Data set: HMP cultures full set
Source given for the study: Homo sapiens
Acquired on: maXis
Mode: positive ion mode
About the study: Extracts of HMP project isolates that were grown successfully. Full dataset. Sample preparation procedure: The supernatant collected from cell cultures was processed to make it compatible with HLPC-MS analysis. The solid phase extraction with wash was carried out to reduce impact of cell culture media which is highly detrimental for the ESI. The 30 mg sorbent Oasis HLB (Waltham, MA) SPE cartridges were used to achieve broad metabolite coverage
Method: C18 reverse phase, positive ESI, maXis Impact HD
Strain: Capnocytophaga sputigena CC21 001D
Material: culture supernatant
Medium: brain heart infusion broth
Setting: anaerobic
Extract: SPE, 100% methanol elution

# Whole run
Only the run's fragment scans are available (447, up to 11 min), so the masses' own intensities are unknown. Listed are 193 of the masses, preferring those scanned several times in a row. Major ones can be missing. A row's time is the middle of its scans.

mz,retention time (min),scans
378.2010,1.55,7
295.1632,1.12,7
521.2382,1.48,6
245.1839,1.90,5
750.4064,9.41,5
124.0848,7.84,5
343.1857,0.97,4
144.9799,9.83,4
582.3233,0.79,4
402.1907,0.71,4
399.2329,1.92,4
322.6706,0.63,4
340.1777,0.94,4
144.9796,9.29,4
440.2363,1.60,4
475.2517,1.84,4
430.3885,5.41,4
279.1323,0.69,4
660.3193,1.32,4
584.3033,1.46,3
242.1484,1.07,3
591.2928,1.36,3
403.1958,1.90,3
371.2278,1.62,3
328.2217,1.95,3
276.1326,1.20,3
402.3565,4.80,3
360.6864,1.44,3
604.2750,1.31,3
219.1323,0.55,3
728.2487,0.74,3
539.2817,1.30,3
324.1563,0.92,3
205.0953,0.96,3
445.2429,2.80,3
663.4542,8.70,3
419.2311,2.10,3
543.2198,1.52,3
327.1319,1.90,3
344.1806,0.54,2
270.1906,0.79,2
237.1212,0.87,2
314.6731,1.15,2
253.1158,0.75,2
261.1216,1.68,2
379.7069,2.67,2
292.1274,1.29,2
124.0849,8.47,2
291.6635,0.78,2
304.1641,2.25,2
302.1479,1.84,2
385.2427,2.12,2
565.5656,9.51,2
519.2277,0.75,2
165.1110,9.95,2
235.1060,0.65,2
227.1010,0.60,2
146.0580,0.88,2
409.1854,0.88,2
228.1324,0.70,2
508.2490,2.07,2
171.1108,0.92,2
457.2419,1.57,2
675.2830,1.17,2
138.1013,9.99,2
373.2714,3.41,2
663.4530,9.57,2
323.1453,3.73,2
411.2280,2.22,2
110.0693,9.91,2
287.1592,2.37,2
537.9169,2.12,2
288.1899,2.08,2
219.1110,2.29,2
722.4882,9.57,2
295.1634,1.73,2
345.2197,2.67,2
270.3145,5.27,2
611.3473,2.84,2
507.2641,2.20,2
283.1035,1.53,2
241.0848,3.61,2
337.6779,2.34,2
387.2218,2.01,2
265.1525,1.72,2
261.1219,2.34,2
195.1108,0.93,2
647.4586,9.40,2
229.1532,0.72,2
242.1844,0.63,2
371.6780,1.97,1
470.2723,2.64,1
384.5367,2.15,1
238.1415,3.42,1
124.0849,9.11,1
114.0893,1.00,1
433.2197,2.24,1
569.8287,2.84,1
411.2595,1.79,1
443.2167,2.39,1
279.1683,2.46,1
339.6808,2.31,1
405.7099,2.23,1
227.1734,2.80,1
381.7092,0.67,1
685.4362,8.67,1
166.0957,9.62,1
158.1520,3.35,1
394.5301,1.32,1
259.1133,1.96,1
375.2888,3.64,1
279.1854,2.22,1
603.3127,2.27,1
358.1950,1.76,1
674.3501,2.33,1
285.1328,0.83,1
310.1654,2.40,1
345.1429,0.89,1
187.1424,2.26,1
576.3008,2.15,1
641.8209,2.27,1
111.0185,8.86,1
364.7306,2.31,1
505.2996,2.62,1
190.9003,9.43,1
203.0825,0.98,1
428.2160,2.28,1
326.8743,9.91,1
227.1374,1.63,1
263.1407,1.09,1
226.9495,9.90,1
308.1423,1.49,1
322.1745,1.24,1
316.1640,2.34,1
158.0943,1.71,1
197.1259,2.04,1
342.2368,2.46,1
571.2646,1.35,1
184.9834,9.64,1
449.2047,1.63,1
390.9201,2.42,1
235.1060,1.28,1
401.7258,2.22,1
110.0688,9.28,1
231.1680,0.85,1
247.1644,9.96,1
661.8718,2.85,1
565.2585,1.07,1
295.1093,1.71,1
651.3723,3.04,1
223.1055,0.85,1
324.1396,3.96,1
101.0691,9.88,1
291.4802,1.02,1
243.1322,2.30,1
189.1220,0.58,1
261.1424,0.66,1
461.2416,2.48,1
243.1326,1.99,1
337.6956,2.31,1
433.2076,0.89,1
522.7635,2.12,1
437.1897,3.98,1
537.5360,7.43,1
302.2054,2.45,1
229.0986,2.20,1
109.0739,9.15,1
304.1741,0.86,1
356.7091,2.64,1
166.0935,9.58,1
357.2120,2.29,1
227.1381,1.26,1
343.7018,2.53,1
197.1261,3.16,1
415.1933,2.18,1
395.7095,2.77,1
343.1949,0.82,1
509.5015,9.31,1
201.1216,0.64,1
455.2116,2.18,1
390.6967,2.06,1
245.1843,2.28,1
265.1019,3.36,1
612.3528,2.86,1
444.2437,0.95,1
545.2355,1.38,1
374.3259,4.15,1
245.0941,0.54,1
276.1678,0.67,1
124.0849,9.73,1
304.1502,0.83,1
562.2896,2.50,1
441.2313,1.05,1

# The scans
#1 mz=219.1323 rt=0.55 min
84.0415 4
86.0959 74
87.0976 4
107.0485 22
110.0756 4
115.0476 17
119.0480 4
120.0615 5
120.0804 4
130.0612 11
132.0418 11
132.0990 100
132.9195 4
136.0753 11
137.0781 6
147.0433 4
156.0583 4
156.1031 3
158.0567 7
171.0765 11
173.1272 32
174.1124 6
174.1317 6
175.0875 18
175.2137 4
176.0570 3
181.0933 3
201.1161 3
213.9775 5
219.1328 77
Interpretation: [M+H]+ of C9H18N2O4; a weak lead is Serylleucine, CC(C)CC(NC(=O)C(N)CO)C(=O)O or something close to it. (p = 0.56).
Fragment ions: m/z 86.0959 C5H12N+ (C4H7NO4 lost); m/z 107.0485 C7H7O+; m/z 119.0480 C8H7O+; m/z 120.0804 C8H10N+; m/z 136.0753 C8H10NO+; m/z 171.0765 C7H11N2O3+; m/z 173.1272 C8H17N2O2+ (CH2O2 lost); m/z 174.1124 C8H16NO3+ (CH3NO lost); m/z 219.1328 C9H19N2O4+ precursor

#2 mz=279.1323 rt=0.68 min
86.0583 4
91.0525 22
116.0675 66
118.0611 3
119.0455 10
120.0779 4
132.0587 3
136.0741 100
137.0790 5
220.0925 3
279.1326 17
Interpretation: Likely tyrosyl-proline, NC(Cc1ccc(O)cc1)C(=O)N1CCCC1C(=O)O or a close isomer (C14H18N2O4, [M+H]+). A better scan would help confirm this. (p = 0.76).
Fragment ions: m/z 119.0455 C3H7N2O3+ (C11H12O lost); m/z 136.0741 C8H10NO+ (C6H9NO3 lost); m/z 279.1326 C14H19N2O4+ precursor
Chance of each structure for C14H18N2O4 [M+H]+: 0.45 tyrosyl-proline, NC(Cc1ccc(O)cc1)C(=O)N1CCCC1C(=O)O; 0.55 other

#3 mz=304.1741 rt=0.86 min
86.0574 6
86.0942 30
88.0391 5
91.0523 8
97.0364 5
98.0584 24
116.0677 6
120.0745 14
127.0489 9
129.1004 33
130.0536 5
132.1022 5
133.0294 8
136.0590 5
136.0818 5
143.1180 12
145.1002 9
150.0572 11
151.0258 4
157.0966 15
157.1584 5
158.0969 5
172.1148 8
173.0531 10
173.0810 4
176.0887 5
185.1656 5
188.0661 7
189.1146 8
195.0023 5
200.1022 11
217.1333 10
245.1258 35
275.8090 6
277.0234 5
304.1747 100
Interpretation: [M+H]+ of C15H21N5O2; a weak lead is N=C(N)NCCCC1NC(=O)C(Cc2ccccc2)NC1=O or something close to it. A better scan would help confirm this. (p = 0.62).
Fragment ions: m/z 88.0391 C3H6NO2+; m/z 127.0489 C5H7N2O2+ (C10H15N3 lost); m/z 132.1022 C6H14NO2+ (C9H8N4 lost); m/z 143.1180 C7H15N2O+ (C8H7N3O lost); m/z 145.1002 C11H13+ (C4H9N5O2 lost); m/z 151.0258 C5H3N4O2+ (C10H19N lost); m/z 157.0966 C7H13N2O2+ (C8H9N3 lost); m/z 158.0969 C11H12N+ (C4H10N4O2 lost); m/z 173.0810 C9H9N4+ (C6H13NO2 lost); m/z 189.1146 C12H15NO+•; m/z 217.1333 C13H17N2O+ (C2H5N3O lost); m/z 245.1258 C12H15N5O+•; m/z 304.1747 C15H22N5O2+ precursor

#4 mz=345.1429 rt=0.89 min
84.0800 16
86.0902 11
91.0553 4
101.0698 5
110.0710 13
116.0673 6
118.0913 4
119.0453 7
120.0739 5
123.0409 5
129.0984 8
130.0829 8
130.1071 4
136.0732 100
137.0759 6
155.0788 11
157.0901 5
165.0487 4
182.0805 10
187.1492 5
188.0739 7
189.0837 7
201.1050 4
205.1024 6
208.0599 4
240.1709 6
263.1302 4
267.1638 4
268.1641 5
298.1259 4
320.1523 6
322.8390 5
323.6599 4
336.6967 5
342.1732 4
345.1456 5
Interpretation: Likely Tyr-Tyr, NC(Cc1ccc(O)cc1)C(=O)NC(Cc1ccc(O)cc1)C(=O)O or a close isomer (C18H20N2O5, [M+H]+). (p = 0.74). Likely class: Carboxylic acids and derivatives.
Fragment ions: m/z 84.0800 C5H10N+; m/z 101.0698 C4H9N2O+; m/z 119.0453 C3H7N2O3+; m/z 123.0409 C2H7N2O4+; m/z 182.0805 C9H12NO3+ (C9H9NO2 lost); m/z 208.0599 C10H10NO4+ (C8H11NO lost); m/z 345.1456 C18H21N2O5+ precursor
Chance of each structure for C18H20N2O5 [M+H]+: 0.44 Tyr-Tyr, NC(Cc1ccc(O)cc1)C(=O)NC(Cc1ccc(O)cc1)C(=O)O; 0.56 other

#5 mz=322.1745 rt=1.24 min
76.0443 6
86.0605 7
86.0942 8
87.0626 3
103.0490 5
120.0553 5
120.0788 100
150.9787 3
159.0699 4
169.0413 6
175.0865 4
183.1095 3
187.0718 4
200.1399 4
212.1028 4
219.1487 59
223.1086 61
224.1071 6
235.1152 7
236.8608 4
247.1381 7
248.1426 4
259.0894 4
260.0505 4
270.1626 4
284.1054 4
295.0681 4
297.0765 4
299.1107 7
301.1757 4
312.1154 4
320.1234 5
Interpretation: Likely Val-Phe-Gly, CC(C)C(N)C(=O)NC(Cc1ccccc1)C(=O)NCC(=O)O or a close isomer (C16H23N3O4, [M+H]+). (p = 0.75).
Fragment ions: m/z 86.0605 C4H8NO+; m/z 103.0490 C3H7N2O2+; m/z 120.0553 C6H6N3+; m/z 175.0865 C10H11N2O+ (C6H13NO3 lost); m/z 212.1028 C9H14N3O3+ (C7H10O lost); m/z 219.1487 C13H19N2O+ (C3H5NO3 lost); m/z 223.1086 C11H15N2O3+ (C5H9NO lost); m/z 224.1071 C15H14NO+

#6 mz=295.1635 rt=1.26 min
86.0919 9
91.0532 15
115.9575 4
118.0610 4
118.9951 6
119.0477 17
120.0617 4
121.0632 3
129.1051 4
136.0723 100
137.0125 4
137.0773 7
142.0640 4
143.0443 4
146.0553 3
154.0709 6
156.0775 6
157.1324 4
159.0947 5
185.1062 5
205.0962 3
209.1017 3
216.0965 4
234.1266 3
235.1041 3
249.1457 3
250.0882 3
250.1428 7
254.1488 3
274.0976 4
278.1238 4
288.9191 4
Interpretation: Likely H-Tyr-Leu-OH, CC(C)CC(NC(=O)C(N)Cc1ccc(O)cc1)C(=O)O or a close isomer (C15H22N2O4, [M+H]+). (p = 0.88).
Fragment ions: m/z 91.0532 C7H7+; m/z 119.0477 C8H7O+ (C7H16N2O3 lost); m/z 142.0640 C10H8N+; m/z 185.1062 C12H13N2+; m/z 250.1428 C14H20NO3+ (CH3NO lost)
Chance of each structure for C15H22N2O4 [M+H]+: 0.38 H-Tyr-Leu-OH, CC(C)CC(NC(=O)C(N)Cc1ccc(O)cc1)C(=O)O; 0.09 H-Tyr-Ile-OH, CCC(C)C(NC(=O)C(N)Cc1ccc(O)cc1)C(=O)O; 0.53 other

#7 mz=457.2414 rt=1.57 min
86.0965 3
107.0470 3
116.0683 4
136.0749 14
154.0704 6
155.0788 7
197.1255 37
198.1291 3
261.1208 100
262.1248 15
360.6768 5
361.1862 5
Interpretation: [M+H]+ of C24H32N4O5; a weak lead is Mabetailiamide, CC(C)C1NC(=O)C2CCCN2C(=O)C(Cc2ccc(O)cc2)NC(=O)C2CCCN2C1=O or something close to it. (p = 0.58).
Fragment ions: m/z 136.0749 C8H10NO+; m/z 154.0704 C4H12NO5+; m/z 261.1208 C14H17N2O3+ (C10H16N2O2 lost); m/z 361.1862 C18H25N4O4+ (C6H8O lost)

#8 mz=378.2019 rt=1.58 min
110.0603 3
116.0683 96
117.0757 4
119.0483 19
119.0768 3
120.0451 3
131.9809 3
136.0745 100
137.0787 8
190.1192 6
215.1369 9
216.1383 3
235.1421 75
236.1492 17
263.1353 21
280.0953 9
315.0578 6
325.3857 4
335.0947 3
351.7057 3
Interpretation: C19H28N3O5+; most likely C19H27N3O5 as [M+H]+. No structure assigned. (p = 0.95).
Fragment ions: m/z 119.0483 C8H7O+; m/z 136.0745 C8H10NO+; m/z 215.1369 C10H19N2O3+ (C9H9NO2 lost); m/z 235.1421 C13H19N2O2+ (C6H9NO3 lost); m/z 236.1492 C10H22NO5+ (C9H6N2 lost)
Chance of each structure for C19H27N3O5 [M+H]+: 0.14 Tyr-Val-Pro, CC(C)C(NC(=O)C(N)Cc1ccc(O)cc1)C(=O)N1CCCC1C(=O)O; 0.07 Val-Tyr-Pro, CC(C)C(N)C(=O)NC(Cc1ccc(O)cc1)C(=O)N1CCCC1C(=O)O; 0.79 other

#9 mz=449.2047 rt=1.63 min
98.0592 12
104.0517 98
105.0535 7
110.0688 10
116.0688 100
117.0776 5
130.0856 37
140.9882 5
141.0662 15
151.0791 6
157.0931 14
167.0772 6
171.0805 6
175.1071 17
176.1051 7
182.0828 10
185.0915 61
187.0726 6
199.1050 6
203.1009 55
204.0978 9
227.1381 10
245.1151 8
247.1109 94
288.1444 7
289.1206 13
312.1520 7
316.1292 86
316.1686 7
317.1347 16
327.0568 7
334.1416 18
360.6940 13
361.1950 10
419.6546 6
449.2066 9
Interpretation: Likely CSCCC(NC(=O)C(NC(=O)C(N)C(C)O)C(C)O)C(=O)N1CCCC1C(=O)O or a close isomer (C18H32N4O7S, [M+H]+). (p = 0.76).
Fragment ions: m/z 98.0592 C5H8NO+; m/z 104.0517 C4H10NS+; m/z 130.0856 C6H12NO2+; m/z 141.0662 C6H9N2O2+; m/z 151.0791 C6H15O2S+; m/z 171.0805 C12H11O+; m/z 175.1071 C7H15N2O3+; m/z 185.0915 C8H13N2O3+; m/z 203.1009 C8H15N2O4+; m/z 204.0978 C7H14N3O4+; m/z 227.1381 C11H19N2O3+; m/z 247.1109 C10H19N2O3S+; m/z 288.1444 C13H22NO6+ (C5H11N3OS lost); m/z 289.1206 C12H21N2O4S+ (C6H12N2O3 lost); m/z 312.1520 C14H22N3O5+ (C4H11NO2S lost); m/z 316.1686 C14H26N3O3S+ (C4H7NO4 lost); m/z 334.1416 C13H24N3O5S+ (C5H9NO2 lost); m/z 361.1950 C16H29N2O7+ (C2H4N2S lost); m/z 449.2066 C18H33N4O7S+ precursor

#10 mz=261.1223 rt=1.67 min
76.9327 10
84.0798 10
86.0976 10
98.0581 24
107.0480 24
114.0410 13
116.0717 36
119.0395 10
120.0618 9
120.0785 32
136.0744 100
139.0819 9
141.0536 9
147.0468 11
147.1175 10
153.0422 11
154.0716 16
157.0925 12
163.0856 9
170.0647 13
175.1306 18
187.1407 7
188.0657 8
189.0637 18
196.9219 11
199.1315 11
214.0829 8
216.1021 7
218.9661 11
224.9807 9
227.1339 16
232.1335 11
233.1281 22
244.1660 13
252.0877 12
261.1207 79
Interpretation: [M+H]+ of C14H16N2O3; a weak lead is cyclo(tyrosyl-prolyl), O=C1NC(Cc2ccc(O)cc2)C(=O)N2CCCC12 or something close to it.

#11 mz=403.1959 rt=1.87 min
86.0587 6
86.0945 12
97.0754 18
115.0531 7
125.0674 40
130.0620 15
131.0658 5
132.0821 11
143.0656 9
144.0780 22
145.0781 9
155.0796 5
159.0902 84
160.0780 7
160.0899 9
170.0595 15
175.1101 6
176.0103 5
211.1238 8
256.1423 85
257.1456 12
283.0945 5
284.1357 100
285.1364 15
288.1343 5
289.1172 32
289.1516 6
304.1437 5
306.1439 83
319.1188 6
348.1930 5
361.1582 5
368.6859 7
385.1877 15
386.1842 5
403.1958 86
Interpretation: [M+H]+ of C20H26N4O5; a weak lead is CC(O)C(NC(=O)C(Cc1c[nH]c2ccccc12)NC(=O)C1CCCN1)C(=O)O or something close to it. (p = 0.65). Likely class: Carboxylic acids and derivatives.
Fragment ions: m/z 97.0754 C5H9N2+; m/z 115.0531 C9H7+; m/z 159.0902 C10H11N2+; m/z 170.0595 C11H8NO+; m/z 211.1238 C14H15N2+ (C6H12N2O5 lost); m/z 256.1423 C15H18N3O+ (C5H9NO4 lost); m/z 283.0945 C17H15O4+ (C3H12N4O lost); m/z 284.1357 C13H20N2O5+•; m/z 288.1343 C15H18N3O3+ (C5H9NO2 lost); m/z 289.1172 C15H17N2O4+ (C5H10N2O lost); m/z 304.1437 C19H18N3O+; m/z 306.1439 C15H20N3O4+ (C5H7NO lost); m/z 319.1188 C18H15N4O2+; m/z 348.1930 C18H26N3O4+ (C2HNO lost); m/z 385.1877 C20H25N4O4+ (H2O lost); m/z 403.1958 C20H27N4O5+ precursor

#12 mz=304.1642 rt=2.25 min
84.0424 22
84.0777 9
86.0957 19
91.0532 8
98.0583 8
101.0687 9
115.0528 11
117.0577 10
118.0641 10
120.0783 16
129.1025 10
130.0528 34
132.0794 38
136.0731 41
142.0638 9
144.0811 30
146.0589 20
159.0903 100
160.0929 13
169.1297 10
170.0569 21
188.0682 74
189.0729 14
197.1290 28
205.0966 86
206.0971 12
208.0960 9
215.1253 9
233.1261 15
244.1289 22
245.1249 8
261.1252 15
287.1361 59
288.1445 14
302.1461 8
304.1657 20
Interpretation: Likely Val-trp, CC(C)C(N)C(=O)NC(Cc1c[nH]c2ccccc12)C(=O)O or a close isomer (C16H21N3O3, [M+H]+). (p = 0.77).
Fragment ions: m/z 86.0957 C5H12N+; m/z 91.0532 C7H7+; m/z 115.0528 C9H7+ (C7H15N3O3 lost); m/z 118.0641 C8H8N+ (C8H14N2O3 lost); m/z 129.1025 C6H13N2O+ (C10H9NO2 lost); m/z 130.0528 C8H6N2+•; m/z 132.0794 C9H10N+ (C7H12N2O3 lost); m/z 142.0638 C10H8N+ (C6H14N2O3 lost); m/z 144.0811 C10H10N+ (C6H12N2O3 lost); m/z 146.0589 C9H8NO+ (C7H14N2O2 lost); m/z 159.0903 C10H11N2+ (C6H11NO3 lost); m/z 197.1290 C10H17N2O2+ (C6H5NO lost); m/z 205.0966 C11H13N2O2+ (C5H9NO lost); m/z 208.0960 C11H14NO3+ (C5H8N2 lost); m/z 233.1261 C13H17N2O2+ (C3H5NO lost); m/z 287.1361 C16H19N2O3+ (NH3 lost); m/z 288.1445 C16H20N2O3+•; m/z 304.1657 C16H22N3O3+ precursor
Chance of each structure for C16H21N3O3 [M+H]+: 0.18 Val-trp, CC(C)C(N)C(=O)NC(Cc1c[nH]c2ccccc12)C(=O)O; 0.09 2-(2-aminopentanoylamino)-3-(1H-indol-3-yl)propanoic acid, CCCC(N)C(=O)NC(Cc1c[nH]c2ccccc12)C(=O)O; 0.04 tryptophylvaline, CC(C)C(NC(=O)C(N)Cc1c[nH]c2ccccc12)C(=O)O; 0.69 other

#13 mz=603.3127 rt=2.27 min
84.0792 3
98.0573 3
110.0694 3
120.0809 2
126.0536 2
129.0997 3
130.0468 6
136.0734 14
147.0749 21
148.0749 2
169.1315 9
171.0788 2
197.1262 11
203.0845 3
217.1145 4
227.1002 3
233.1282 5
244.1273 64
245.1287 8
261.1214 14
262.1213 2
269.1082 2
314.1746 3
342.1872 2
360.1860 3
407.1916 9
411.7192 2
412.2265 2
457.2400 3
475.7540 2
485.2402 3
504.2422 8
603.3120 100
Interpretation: Likely CC(C)C(N)C(=O)N1CCCC1C(=O)NC(Cc1ccc(O)cc1)C(=O)N1CCCC1C(=O)NC(CCC(N)=O)C(=O)O or a close isomer (C29H42N6O8, [M+H]+). (p = 0.75).
Fragment ions: m/z 197.1262 C8H15N5O+•; m/z 203.0845 C16H11+; m/z 233.1282 C13H17N2O2+; m/z 244.1273 C10H18N3O4+; m/z 314.1746 C19H24NO3+; m/z 360.1860 C14H26N5O6+; m/z 407.1916 C19H27N4O6+ (C10H16N2O2 lost); m/z 485.2402 C25H33N4O6+ (C4H10N2O2 lost); m/z 504.2422 C24H34N5O7+ (C5H9NO lost); m/z 603.3120 C29H43N6O8+ precursor

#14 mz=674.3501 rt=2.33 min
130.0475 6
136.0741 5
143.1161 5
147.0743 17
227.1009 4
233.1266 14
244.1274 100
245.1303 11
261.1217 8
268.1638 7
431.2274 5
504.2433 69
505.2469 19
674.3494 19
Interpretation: [M+H]+ of C32H47N7O9; a weak lead is CC(N)C(=O)NC(C(=O)N1CCCC1C(=O)NC(Cc1ccc(O)cc1)C(=O)N1CCCC1C(=O)NC(CCC(N)=O)C(=O)O)C(C)C or something close to it. (p = 0.51).
Fragment ions: m/z 227.1009 C10H15N2O4+; m/z 244.1274 C10H18N3O4+; m/z 261.1217 C14H17N2O3+; m/z 268.1638 C13H22N3O3+; m/z 674.3494 C32H48N7O9+ precursor

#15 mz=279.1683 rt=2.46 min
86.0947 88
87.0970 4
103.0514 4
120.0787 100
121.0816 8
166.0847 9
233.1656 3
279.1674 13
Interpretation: [M+H]+ of C15H22N2O3; a weak lead is Phenylalanylisoleucine, CCC(C)C(NC(=O)C(N)Cc1ccccc1)C(=O)O or something close to it. A better scan would help confirm this. (p = 0.53).
Fragment ions: m/z 166.0847 C9H12NO2+ (C6H11NO lost); m/z 279.1674 C15H23N2O3+ precursor

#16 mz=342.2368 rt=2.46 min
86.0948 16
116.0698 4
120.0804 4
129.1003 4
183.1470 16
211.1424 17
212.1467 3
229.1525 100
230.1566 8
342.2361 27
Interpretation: [M+H]+ of C17H31N3O4: diprotin A, CCC(C)C(N)C(=O)N1CCCC1C(=O)NC(C(=O)O)C(C)CC, or an isomer much like it. (p = 0.98).
Fragment ions: m/z 120.0804 C8H10N+; m/z 211.1424 C11H19N2O2+ (C6H13NO2 lost); m/z 229.1525 C11H21N2O3+ (C6H11NO lost); m/z 342.2361 C17H32N3O4+ precursor
Chance of each structure for C17H31N3O4 [M+H]+: 0.20 diprotin A, CCC(C)C(N)C(=O)N1CCCC1C(=O)NC(C(=O)O)C(C)CC; 0.07 Leu-Pro-Ile, CCC(C)C(NC(=O)C1CCCN1C(=O)C(N)CC(C)C)C(=O)O; 0.06 Ile-Pro-Leu, CCC(C)C(N)C(=O)N1CCCC1C(=O)NC(CC(C)C)C(=O)O; 0.05 Leu-Pro-Leu, CC(C)CC(N)C(=O)N1CCCC1C(=O)NC(CC(C)C)C(=O)O; 0.62 other

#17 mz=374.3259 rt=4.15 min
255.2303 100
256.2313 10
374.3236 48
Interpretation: [M]+ of C21H44NO4; a weak lead is bis(2-hydroxyethyl)-methyl-(2-tetradecanoyloxyethyl)azanium, CCCCCCCCCCCCCC(=O)OCC[N+](C)(CCO)CCO or something close to it. (p = 0.57).
Fragment ions: m/z 255.2303 C16H31O2+ (C5H13NO2 lost); m/z 374.3236 C21H44NO4+ precursor

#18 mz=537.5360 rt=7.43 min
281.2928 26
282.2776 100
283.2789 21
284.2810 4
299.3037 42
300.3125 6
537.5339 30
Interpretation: [M+H]+ of C34H68N2O2; a weak lead is N-[2-(hexadecanoylamino)ethyl]hexadecanamide, CCCCCCCCCCCCCCCC(=O)NCCNC(=O)CCCCCCCCCCCCCCC or something close to it. (p = 0.67). Likely class: Fatty Acyls.
Fragment ions: m/z 281.2928 C18H37N2+; m/z 282.2776 C18H36NO+; m/z 299.3037 C18H39N2O+; m/z 537.5339 C34H69N2O2+ precursor

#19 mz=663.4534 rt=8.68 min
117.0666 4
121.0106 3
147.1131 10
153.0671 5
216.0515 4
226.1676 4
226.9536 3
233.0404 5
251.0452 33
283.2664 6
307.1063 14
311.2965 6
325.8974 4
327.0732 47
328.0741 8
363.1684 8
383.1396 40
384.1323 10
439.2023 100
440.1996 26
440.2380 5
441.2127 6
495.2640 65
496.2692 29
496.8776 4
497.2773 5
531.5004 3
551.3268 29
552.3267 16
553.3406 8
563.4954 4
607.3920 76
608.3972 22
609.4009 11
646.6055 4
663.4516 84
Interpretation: Formula C42H63O4P, ion [M+H]+. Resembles Tris(2,4-di-tert-butylphenyl)phosphate (CC(C)(C)c1ccc(OP(=O)(Oc2ccc(C(C)(C)C)cc2C(C)(C)C)Oc2ccc(C(C)(C)C)cc2C(C)(C)C)c(C(C)(C)C)c1) but not peak for peak; possibly an isomer.
Fragment ions: m/z 383.1396 C22H24O4P+; m/z 439.2023 C26H32O4P+; m/z 495.2640 C30H40O4P+ (C12H24 lost); m/z 497.2773 C30H42O4P+ (C12H22 lost); m/z 551.3268 C34H48O4P+ (C8H16 lost); m/z 553.3406 C34H50O4P+ (C8H14 lost); m/z 607.3920 C38H56O4P+ (C4H8 lost); m/z 663.4516 C42H64O4P+ precursor

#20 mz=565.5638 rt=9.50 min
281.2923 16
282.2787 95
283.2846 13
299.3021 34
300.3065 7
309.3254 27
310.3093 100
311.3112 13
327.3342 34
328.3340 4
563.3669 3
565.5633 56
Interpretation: Likely N-[2-(hexadecanoylamino)ethyl]octadecanamide, CCCCCCCCCCCCCCCCCC(=O)NCCNC(=O)CCCCCCCCCCCCCCC or a close isomer (C36H72N2O2, [M+H]+). (p = 0.72).
Fragment ions: m/z 281.2923 C18H37N2+; m/z 282.2787 C18H36NO+; m/z 309.3254 C20H41N2+; m/z 310.3093 C20H40NO+; m/z 327.3342 C20H43N2O+; m/z 565.5633 C36H73N2O2+ precursor

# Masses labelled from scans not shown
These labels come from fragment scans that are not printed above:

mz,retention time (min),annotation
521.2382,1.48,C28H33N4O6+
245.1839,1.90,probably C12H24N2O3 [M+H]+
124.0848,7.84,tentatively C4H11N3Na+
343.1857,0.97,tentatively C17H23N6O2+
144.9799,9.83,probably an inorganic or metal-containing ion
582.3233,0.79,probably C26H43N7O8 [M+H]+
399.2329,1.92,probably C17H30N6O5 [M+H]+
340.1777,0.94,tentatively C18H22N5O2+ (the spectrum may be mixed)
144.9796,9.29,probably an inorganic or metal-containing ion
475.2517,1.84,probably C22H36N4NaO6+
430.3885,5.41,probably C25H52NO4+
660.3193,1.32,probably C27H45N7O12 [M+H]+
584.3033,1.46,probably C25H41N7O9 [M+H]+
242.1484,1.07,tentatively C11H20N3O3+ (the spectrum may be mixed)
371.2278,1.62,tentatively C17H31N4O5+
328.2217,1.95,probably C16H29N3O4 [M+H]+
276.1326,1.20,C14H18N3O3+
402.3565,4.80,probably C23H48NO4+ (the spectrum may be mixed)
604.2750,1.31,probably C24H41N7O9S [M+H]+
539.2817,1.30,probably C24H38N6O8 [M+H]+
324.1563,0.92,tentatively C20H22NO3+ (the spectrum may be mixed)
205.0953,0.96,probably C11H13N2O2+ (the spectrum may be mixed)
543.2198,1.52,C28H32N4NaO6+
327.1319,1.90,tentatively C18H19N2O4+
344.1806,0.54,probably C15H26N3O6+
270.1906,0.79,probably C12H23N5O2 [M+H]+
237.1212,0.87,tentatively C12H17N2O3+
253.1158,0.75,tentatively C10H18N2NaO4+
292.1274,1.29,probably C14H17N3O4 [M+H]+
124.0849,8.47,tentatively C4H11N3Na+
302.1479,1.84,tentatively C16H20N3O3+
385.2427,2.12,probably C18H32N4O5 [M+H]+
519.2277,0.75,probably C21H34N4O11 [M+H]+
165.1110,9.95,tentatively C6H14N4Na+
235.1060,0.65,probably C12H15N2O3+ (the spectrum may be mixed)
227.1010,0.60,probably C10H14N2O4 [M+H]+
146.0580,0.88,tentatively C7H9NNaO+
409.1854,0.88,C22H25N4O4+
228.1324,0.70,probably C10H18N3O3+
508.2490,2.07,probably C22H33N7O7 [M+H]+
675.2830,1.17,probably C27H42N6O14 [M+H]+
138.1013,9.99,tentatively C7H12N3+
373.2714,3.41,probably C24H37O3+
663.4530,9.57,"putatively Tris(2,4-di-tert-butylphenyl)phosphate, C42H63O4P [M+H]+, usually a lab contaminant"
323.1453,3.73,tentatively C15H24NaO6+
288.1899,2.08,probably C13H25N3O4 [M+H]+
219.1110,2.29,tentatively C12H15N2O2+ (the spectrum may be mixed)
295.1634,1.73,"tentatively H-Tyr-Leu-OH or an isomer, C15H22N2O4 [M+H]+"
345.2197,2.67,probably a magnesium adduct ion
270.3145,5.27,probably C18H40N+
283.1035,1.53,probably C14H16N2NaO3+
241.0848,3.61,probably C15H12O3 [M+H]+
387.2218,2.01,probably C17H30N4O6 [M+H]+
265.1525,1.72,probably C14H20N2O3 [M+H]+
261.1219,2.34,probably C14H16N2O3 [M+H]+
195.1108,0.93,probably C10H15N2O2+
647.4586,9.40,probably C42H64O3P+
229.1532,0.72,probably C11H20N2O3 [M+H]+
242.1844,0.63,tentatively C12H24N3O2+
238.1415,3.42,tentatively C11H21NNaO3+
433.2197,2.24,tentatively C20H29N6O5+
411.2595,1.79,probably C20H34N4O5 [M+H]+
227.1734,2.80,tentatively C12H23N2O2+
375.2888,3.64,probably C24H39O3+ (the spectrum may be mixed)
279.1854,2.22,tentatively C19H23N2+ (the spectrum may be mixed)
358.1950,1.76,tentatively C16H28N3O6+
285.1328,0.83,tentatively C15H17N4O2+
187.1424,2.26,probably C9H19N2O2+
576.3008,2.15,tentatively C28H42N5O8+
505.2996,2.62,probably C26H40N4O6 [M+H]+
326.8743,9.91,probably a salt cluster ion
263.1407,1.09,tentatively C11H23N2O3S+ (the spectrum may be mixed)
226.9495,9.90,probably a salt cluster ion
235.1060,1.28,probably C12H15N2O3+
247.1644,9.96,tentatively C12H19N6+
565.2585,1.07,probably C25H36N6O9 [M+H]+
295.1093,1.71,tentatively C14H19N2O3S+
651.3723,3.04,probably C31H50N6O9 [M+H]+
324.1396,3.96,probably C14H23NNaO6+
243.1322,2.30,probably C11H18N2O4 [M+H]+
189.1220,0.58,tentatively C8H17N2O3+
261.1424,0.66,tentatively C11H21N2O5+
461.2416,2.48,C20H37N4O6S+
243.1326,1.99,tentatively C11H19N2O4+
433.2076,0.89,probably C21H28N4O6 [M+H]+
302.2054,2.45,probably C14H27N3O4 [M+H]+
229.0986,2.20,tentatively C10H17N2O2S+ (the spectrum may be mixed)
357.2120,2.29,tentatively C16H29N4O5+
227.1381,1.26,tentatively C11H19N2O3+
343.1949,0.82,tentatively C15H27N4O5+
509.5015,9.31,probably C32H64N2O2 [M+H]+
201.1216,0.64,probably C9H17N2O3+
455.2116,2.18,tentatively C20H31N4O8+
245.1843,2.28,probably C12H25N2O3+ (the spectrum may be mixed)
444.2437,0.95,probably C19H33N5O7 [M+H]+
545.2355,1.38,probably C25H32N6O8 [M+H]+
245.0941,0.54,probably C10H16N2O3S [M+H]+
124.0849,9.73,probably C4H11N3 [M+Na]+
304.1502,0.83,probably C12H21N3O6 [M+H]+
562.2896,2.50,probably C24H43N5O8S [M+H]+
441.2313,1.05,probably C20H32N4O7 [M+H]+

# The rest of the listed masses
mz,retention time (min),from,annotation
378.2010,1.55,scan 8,probably C19H27N3O5 [M+H]+
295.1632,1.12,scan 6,"likely H-Tyr-Leu-OH or an isomer, C15H22N2O4 [M+H]+"
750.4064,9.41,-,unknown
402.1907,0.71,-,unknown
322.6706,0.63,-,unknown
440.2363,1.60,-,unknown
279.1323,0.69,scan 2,"likely tyrosyl-proline or an isomer, C14H18N2O4 [M+H]+"
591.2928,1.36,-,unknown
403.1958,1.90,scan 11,"tentatively CC(O)C(NC(=O)C(Cc1c[nH]c2ccccc12)NC(=O)C1CCCN1)C(=O)O or an isomer, C20H26N4O5 [M+H]+"
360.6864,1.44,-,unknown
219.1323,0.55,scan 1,"tentatively Serylleucine or an isomer, C9H18N2O4 [M+H]+"
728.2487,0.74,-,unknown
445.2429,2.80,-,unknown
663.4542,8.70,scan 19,"tentatively Tris(2,4-di-tert-butylphenyl)phosphate or an isomer, C42H63O4P [M+H]+, usually a lab contaminant"
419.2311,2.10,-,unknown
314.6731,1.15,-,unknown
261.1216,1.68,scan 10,"tentatively cyclo(tyrosyl-prolyl) or an isomer, C14H16N2O3 [M+H]+"
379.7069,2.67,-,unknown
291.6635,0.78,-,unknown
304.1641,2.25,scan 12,"likely Val-trp or an isomer, C16H21N3O3 [M+H]+"
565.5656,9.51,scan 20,"likely N-[2-(hexadecanoylamino)ethyl]octadecanamide or an isomer, C36H72N2O2 [M+H]+, usually a lab contaminant"
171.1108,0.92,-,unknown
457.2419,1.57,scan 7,"tentatively Mabetailiamide or an isomer, C24H32N4O5 [M+H]+"
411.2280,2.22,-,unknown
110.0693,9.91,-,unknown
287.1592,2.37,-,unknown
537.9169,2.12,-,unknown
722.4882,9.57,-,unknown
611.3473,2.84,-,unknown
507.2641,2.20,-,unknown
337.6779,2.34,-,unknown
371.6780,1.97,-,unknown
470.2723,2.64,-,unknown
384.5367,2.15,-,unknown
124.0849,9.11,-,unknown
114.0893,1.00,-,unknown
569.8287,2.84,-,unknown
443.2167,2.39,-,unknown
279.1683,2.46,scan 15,"tentatively Phenylalanylisoleucine or an isomer, C15H22N2O3 [M+H]+"
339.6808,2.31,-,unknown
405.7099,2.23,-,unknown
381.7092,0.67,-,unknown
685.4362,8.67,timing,"probably [M+Na]+ of the molecule that gives 663.4542 (tentatively Tris(2,4-di-tert-butylphenyl)phosphate or an isomer), usually a lab contaminant"
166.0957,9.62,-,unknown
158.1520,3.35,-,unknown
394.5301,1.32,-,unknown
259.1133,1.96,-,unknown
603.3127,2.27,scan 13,"likely CC(C)C(N)C(=O)N1CCCC1C(=O)NC(Cc1ccc(O)cc1)C(=O)N1CCCC1C(=O)NC(CCC(N)=O)C(=O)O or an isomer, C29H42N6O8 [M+H]+"
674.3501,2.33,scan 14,"tentatively CC(N)C(=O)NC(C(=O)N1CCCC1C(=O)NC(Cc1ccc(O)cc1)C(=O)N1CCCC1C(=O)NC(CCC(N)=O)C(=O)O)C(C)C or an isomer, C32H47N7O9 [M+H]+"
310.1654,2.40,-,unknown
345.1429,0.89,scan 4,"likely Tyr-Tyr or an isomer, C18H20N2O5 [M+H]+"
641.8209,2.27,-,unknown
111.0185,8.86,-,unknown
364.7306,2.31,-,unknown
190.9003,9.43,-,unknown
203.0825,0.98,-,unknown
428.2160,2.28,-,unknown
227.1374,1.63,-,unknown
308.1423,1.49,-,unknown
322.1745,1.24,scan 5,"likely Val-Phe-Gly or an isomer, C16H23N3O4 [M+H]+"
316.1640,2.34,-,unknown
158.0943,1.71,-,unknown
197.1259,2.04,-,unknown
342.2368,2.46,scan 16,"diprotin A or an isomer, C17H31N3O4 [M+H]+"
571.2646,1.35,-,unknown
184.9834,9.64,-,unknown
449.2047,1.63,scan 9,"likely CSCCC(NC(=O)C(NC(=O)C(N)C(C)O)C(C)O)C(=O)N1CCCC1C(=O)O or an isomer, C18H32N4O7S [M+H]+"
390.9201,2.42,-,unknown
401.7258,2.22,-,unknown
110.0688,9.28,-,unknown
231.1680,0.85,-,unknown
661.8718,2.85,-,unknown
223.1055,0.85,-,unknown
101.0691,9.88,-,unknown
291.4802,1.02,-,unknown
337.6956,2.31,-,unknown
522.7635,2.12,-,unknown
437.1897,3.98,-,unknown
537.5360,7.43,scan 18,"tentatively N-[2-(hexadecanoylamino)ethyl]hexadecanamide or an isomer, C34H68N2O2 [M+H]+, usually a lab contaminant"
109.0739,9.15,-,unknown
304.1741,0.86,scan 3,"tentatively N=C(N)NCCCC1NC(=O)C(Cc2ccccc2)NC1=O or an isomer, C15H21N5O2 [M+H]+"
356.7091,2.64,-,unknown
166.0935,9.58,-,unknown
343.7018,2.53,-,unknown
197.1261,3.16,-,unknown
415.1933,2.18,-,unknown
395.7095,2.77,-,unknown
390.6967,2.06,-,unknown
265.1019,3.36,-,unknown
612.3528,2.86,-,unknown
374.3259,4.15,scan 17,"tentatively bis(2-hydroxyethyl)-methyl-(2-tetradecanoyloxyethyl)azanium or an isomer, C21H44NO4 [M]+, usually a lab contaminant"
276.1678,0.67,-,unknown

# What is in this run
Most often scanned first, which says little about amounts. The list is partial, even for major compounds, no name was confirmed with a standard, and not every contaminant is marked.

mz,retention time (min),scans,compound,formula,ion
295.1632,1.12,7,likely H-Tyr-Leu-OH or an isomer,C15H22N2O4,[M+H]+
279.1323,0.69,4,likely tyrosyl-proline or an isomer,C14H18N2O4,[M+H]+
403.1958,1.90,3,tentatively CC(O)C(NC(=O)C(Cc1c[nH]c2ccccc12)NC(=O)C1CCCN1)C(=O)O or an isomer,C20H26N4O5,[M+H]+
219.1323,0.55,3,tentatively Serylleucine or an isomer,C9H18N2O4,[M+H]+
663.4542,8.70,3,"tentatively Tris(2,4-di-tert-butylphenyl)phosphate or an isomer, usually a lab contaminant",C42H63O4P,[M+H]+
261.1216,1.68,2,tentatively cyclo(tyrosyl-prolyl) or an isomer,C14H16N2O3,[M+H]+
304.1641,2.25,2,likely Val-trp or an isomer,C16H21N3O3,[M+H]+
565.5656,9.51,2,"likely N-[2-(hexadecanoylamino)ethyl]octadecanamide or an isomer, usually a lab contaminant",C36H72N2O2,[M+H]+
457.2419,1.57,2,tentatively Mabetailiamide or an isomer,C24H32N4O5,[M+H]+
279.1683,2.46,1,tentatively Phenylalanylisoleucine or an isomer,C15H22N2O3,[M+H]+
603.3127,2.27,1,likely CC(C)C(N)C(=O)N1CCCC1C(=O)NC(Cc1ccc(O)cc1)C(=O)N1CCCC1C(=O)NC(CCC(N)=O)C(=O)O or an isomer,C29H42N6O8,[M+H]+
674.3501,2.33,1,tentatively CC(N)C(=O)NC(C(=O)N1CCCC1C(=O)NC(Cc1ccc(O)cc1)C(=O)N1CCCC1C(=O)NC(CCC(N)=O)C(=O)O)C(C)C or an isomer,C32H47N7O9,[M+H]+
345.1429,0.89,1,likely Tyr-Tyr or an isomer,C18H20N2O5,[M+H]+
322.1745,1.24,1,likely Val-Phe-Gly or an isomer,C16H23N3O4,[M+H]+
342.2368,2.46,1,diprotin A or an isomer,C17H31N3O4,[M+H]+
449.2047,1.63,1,likely CSCCC(NC(=O)C(NC(=O)C(N)C(C)O)C(C)O)C(=O)N1CCCC1C(=O)O or an isomer,C18H32N4O7S,[M+H]+
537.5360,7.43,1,"tentatively N-[2-(hexadecanoylamino)ethyl]hexadecanamide or an isomer, usually a lab contaminant",C34H68N2O2,[M+H]+
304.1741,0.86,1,tentatively N=C(N)NCCCC1NC(=O)C(Cc2ccccc2)NC1=O or an isomer,C15H21N5O2,[M+H]+
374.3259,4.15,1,"tentatively bis(2-hydroxyethyl)-methyl-(2-tetradecanoyloxyethyl)azanium or an isomer, usually a lab contaminant",C21H44NO4,[M]+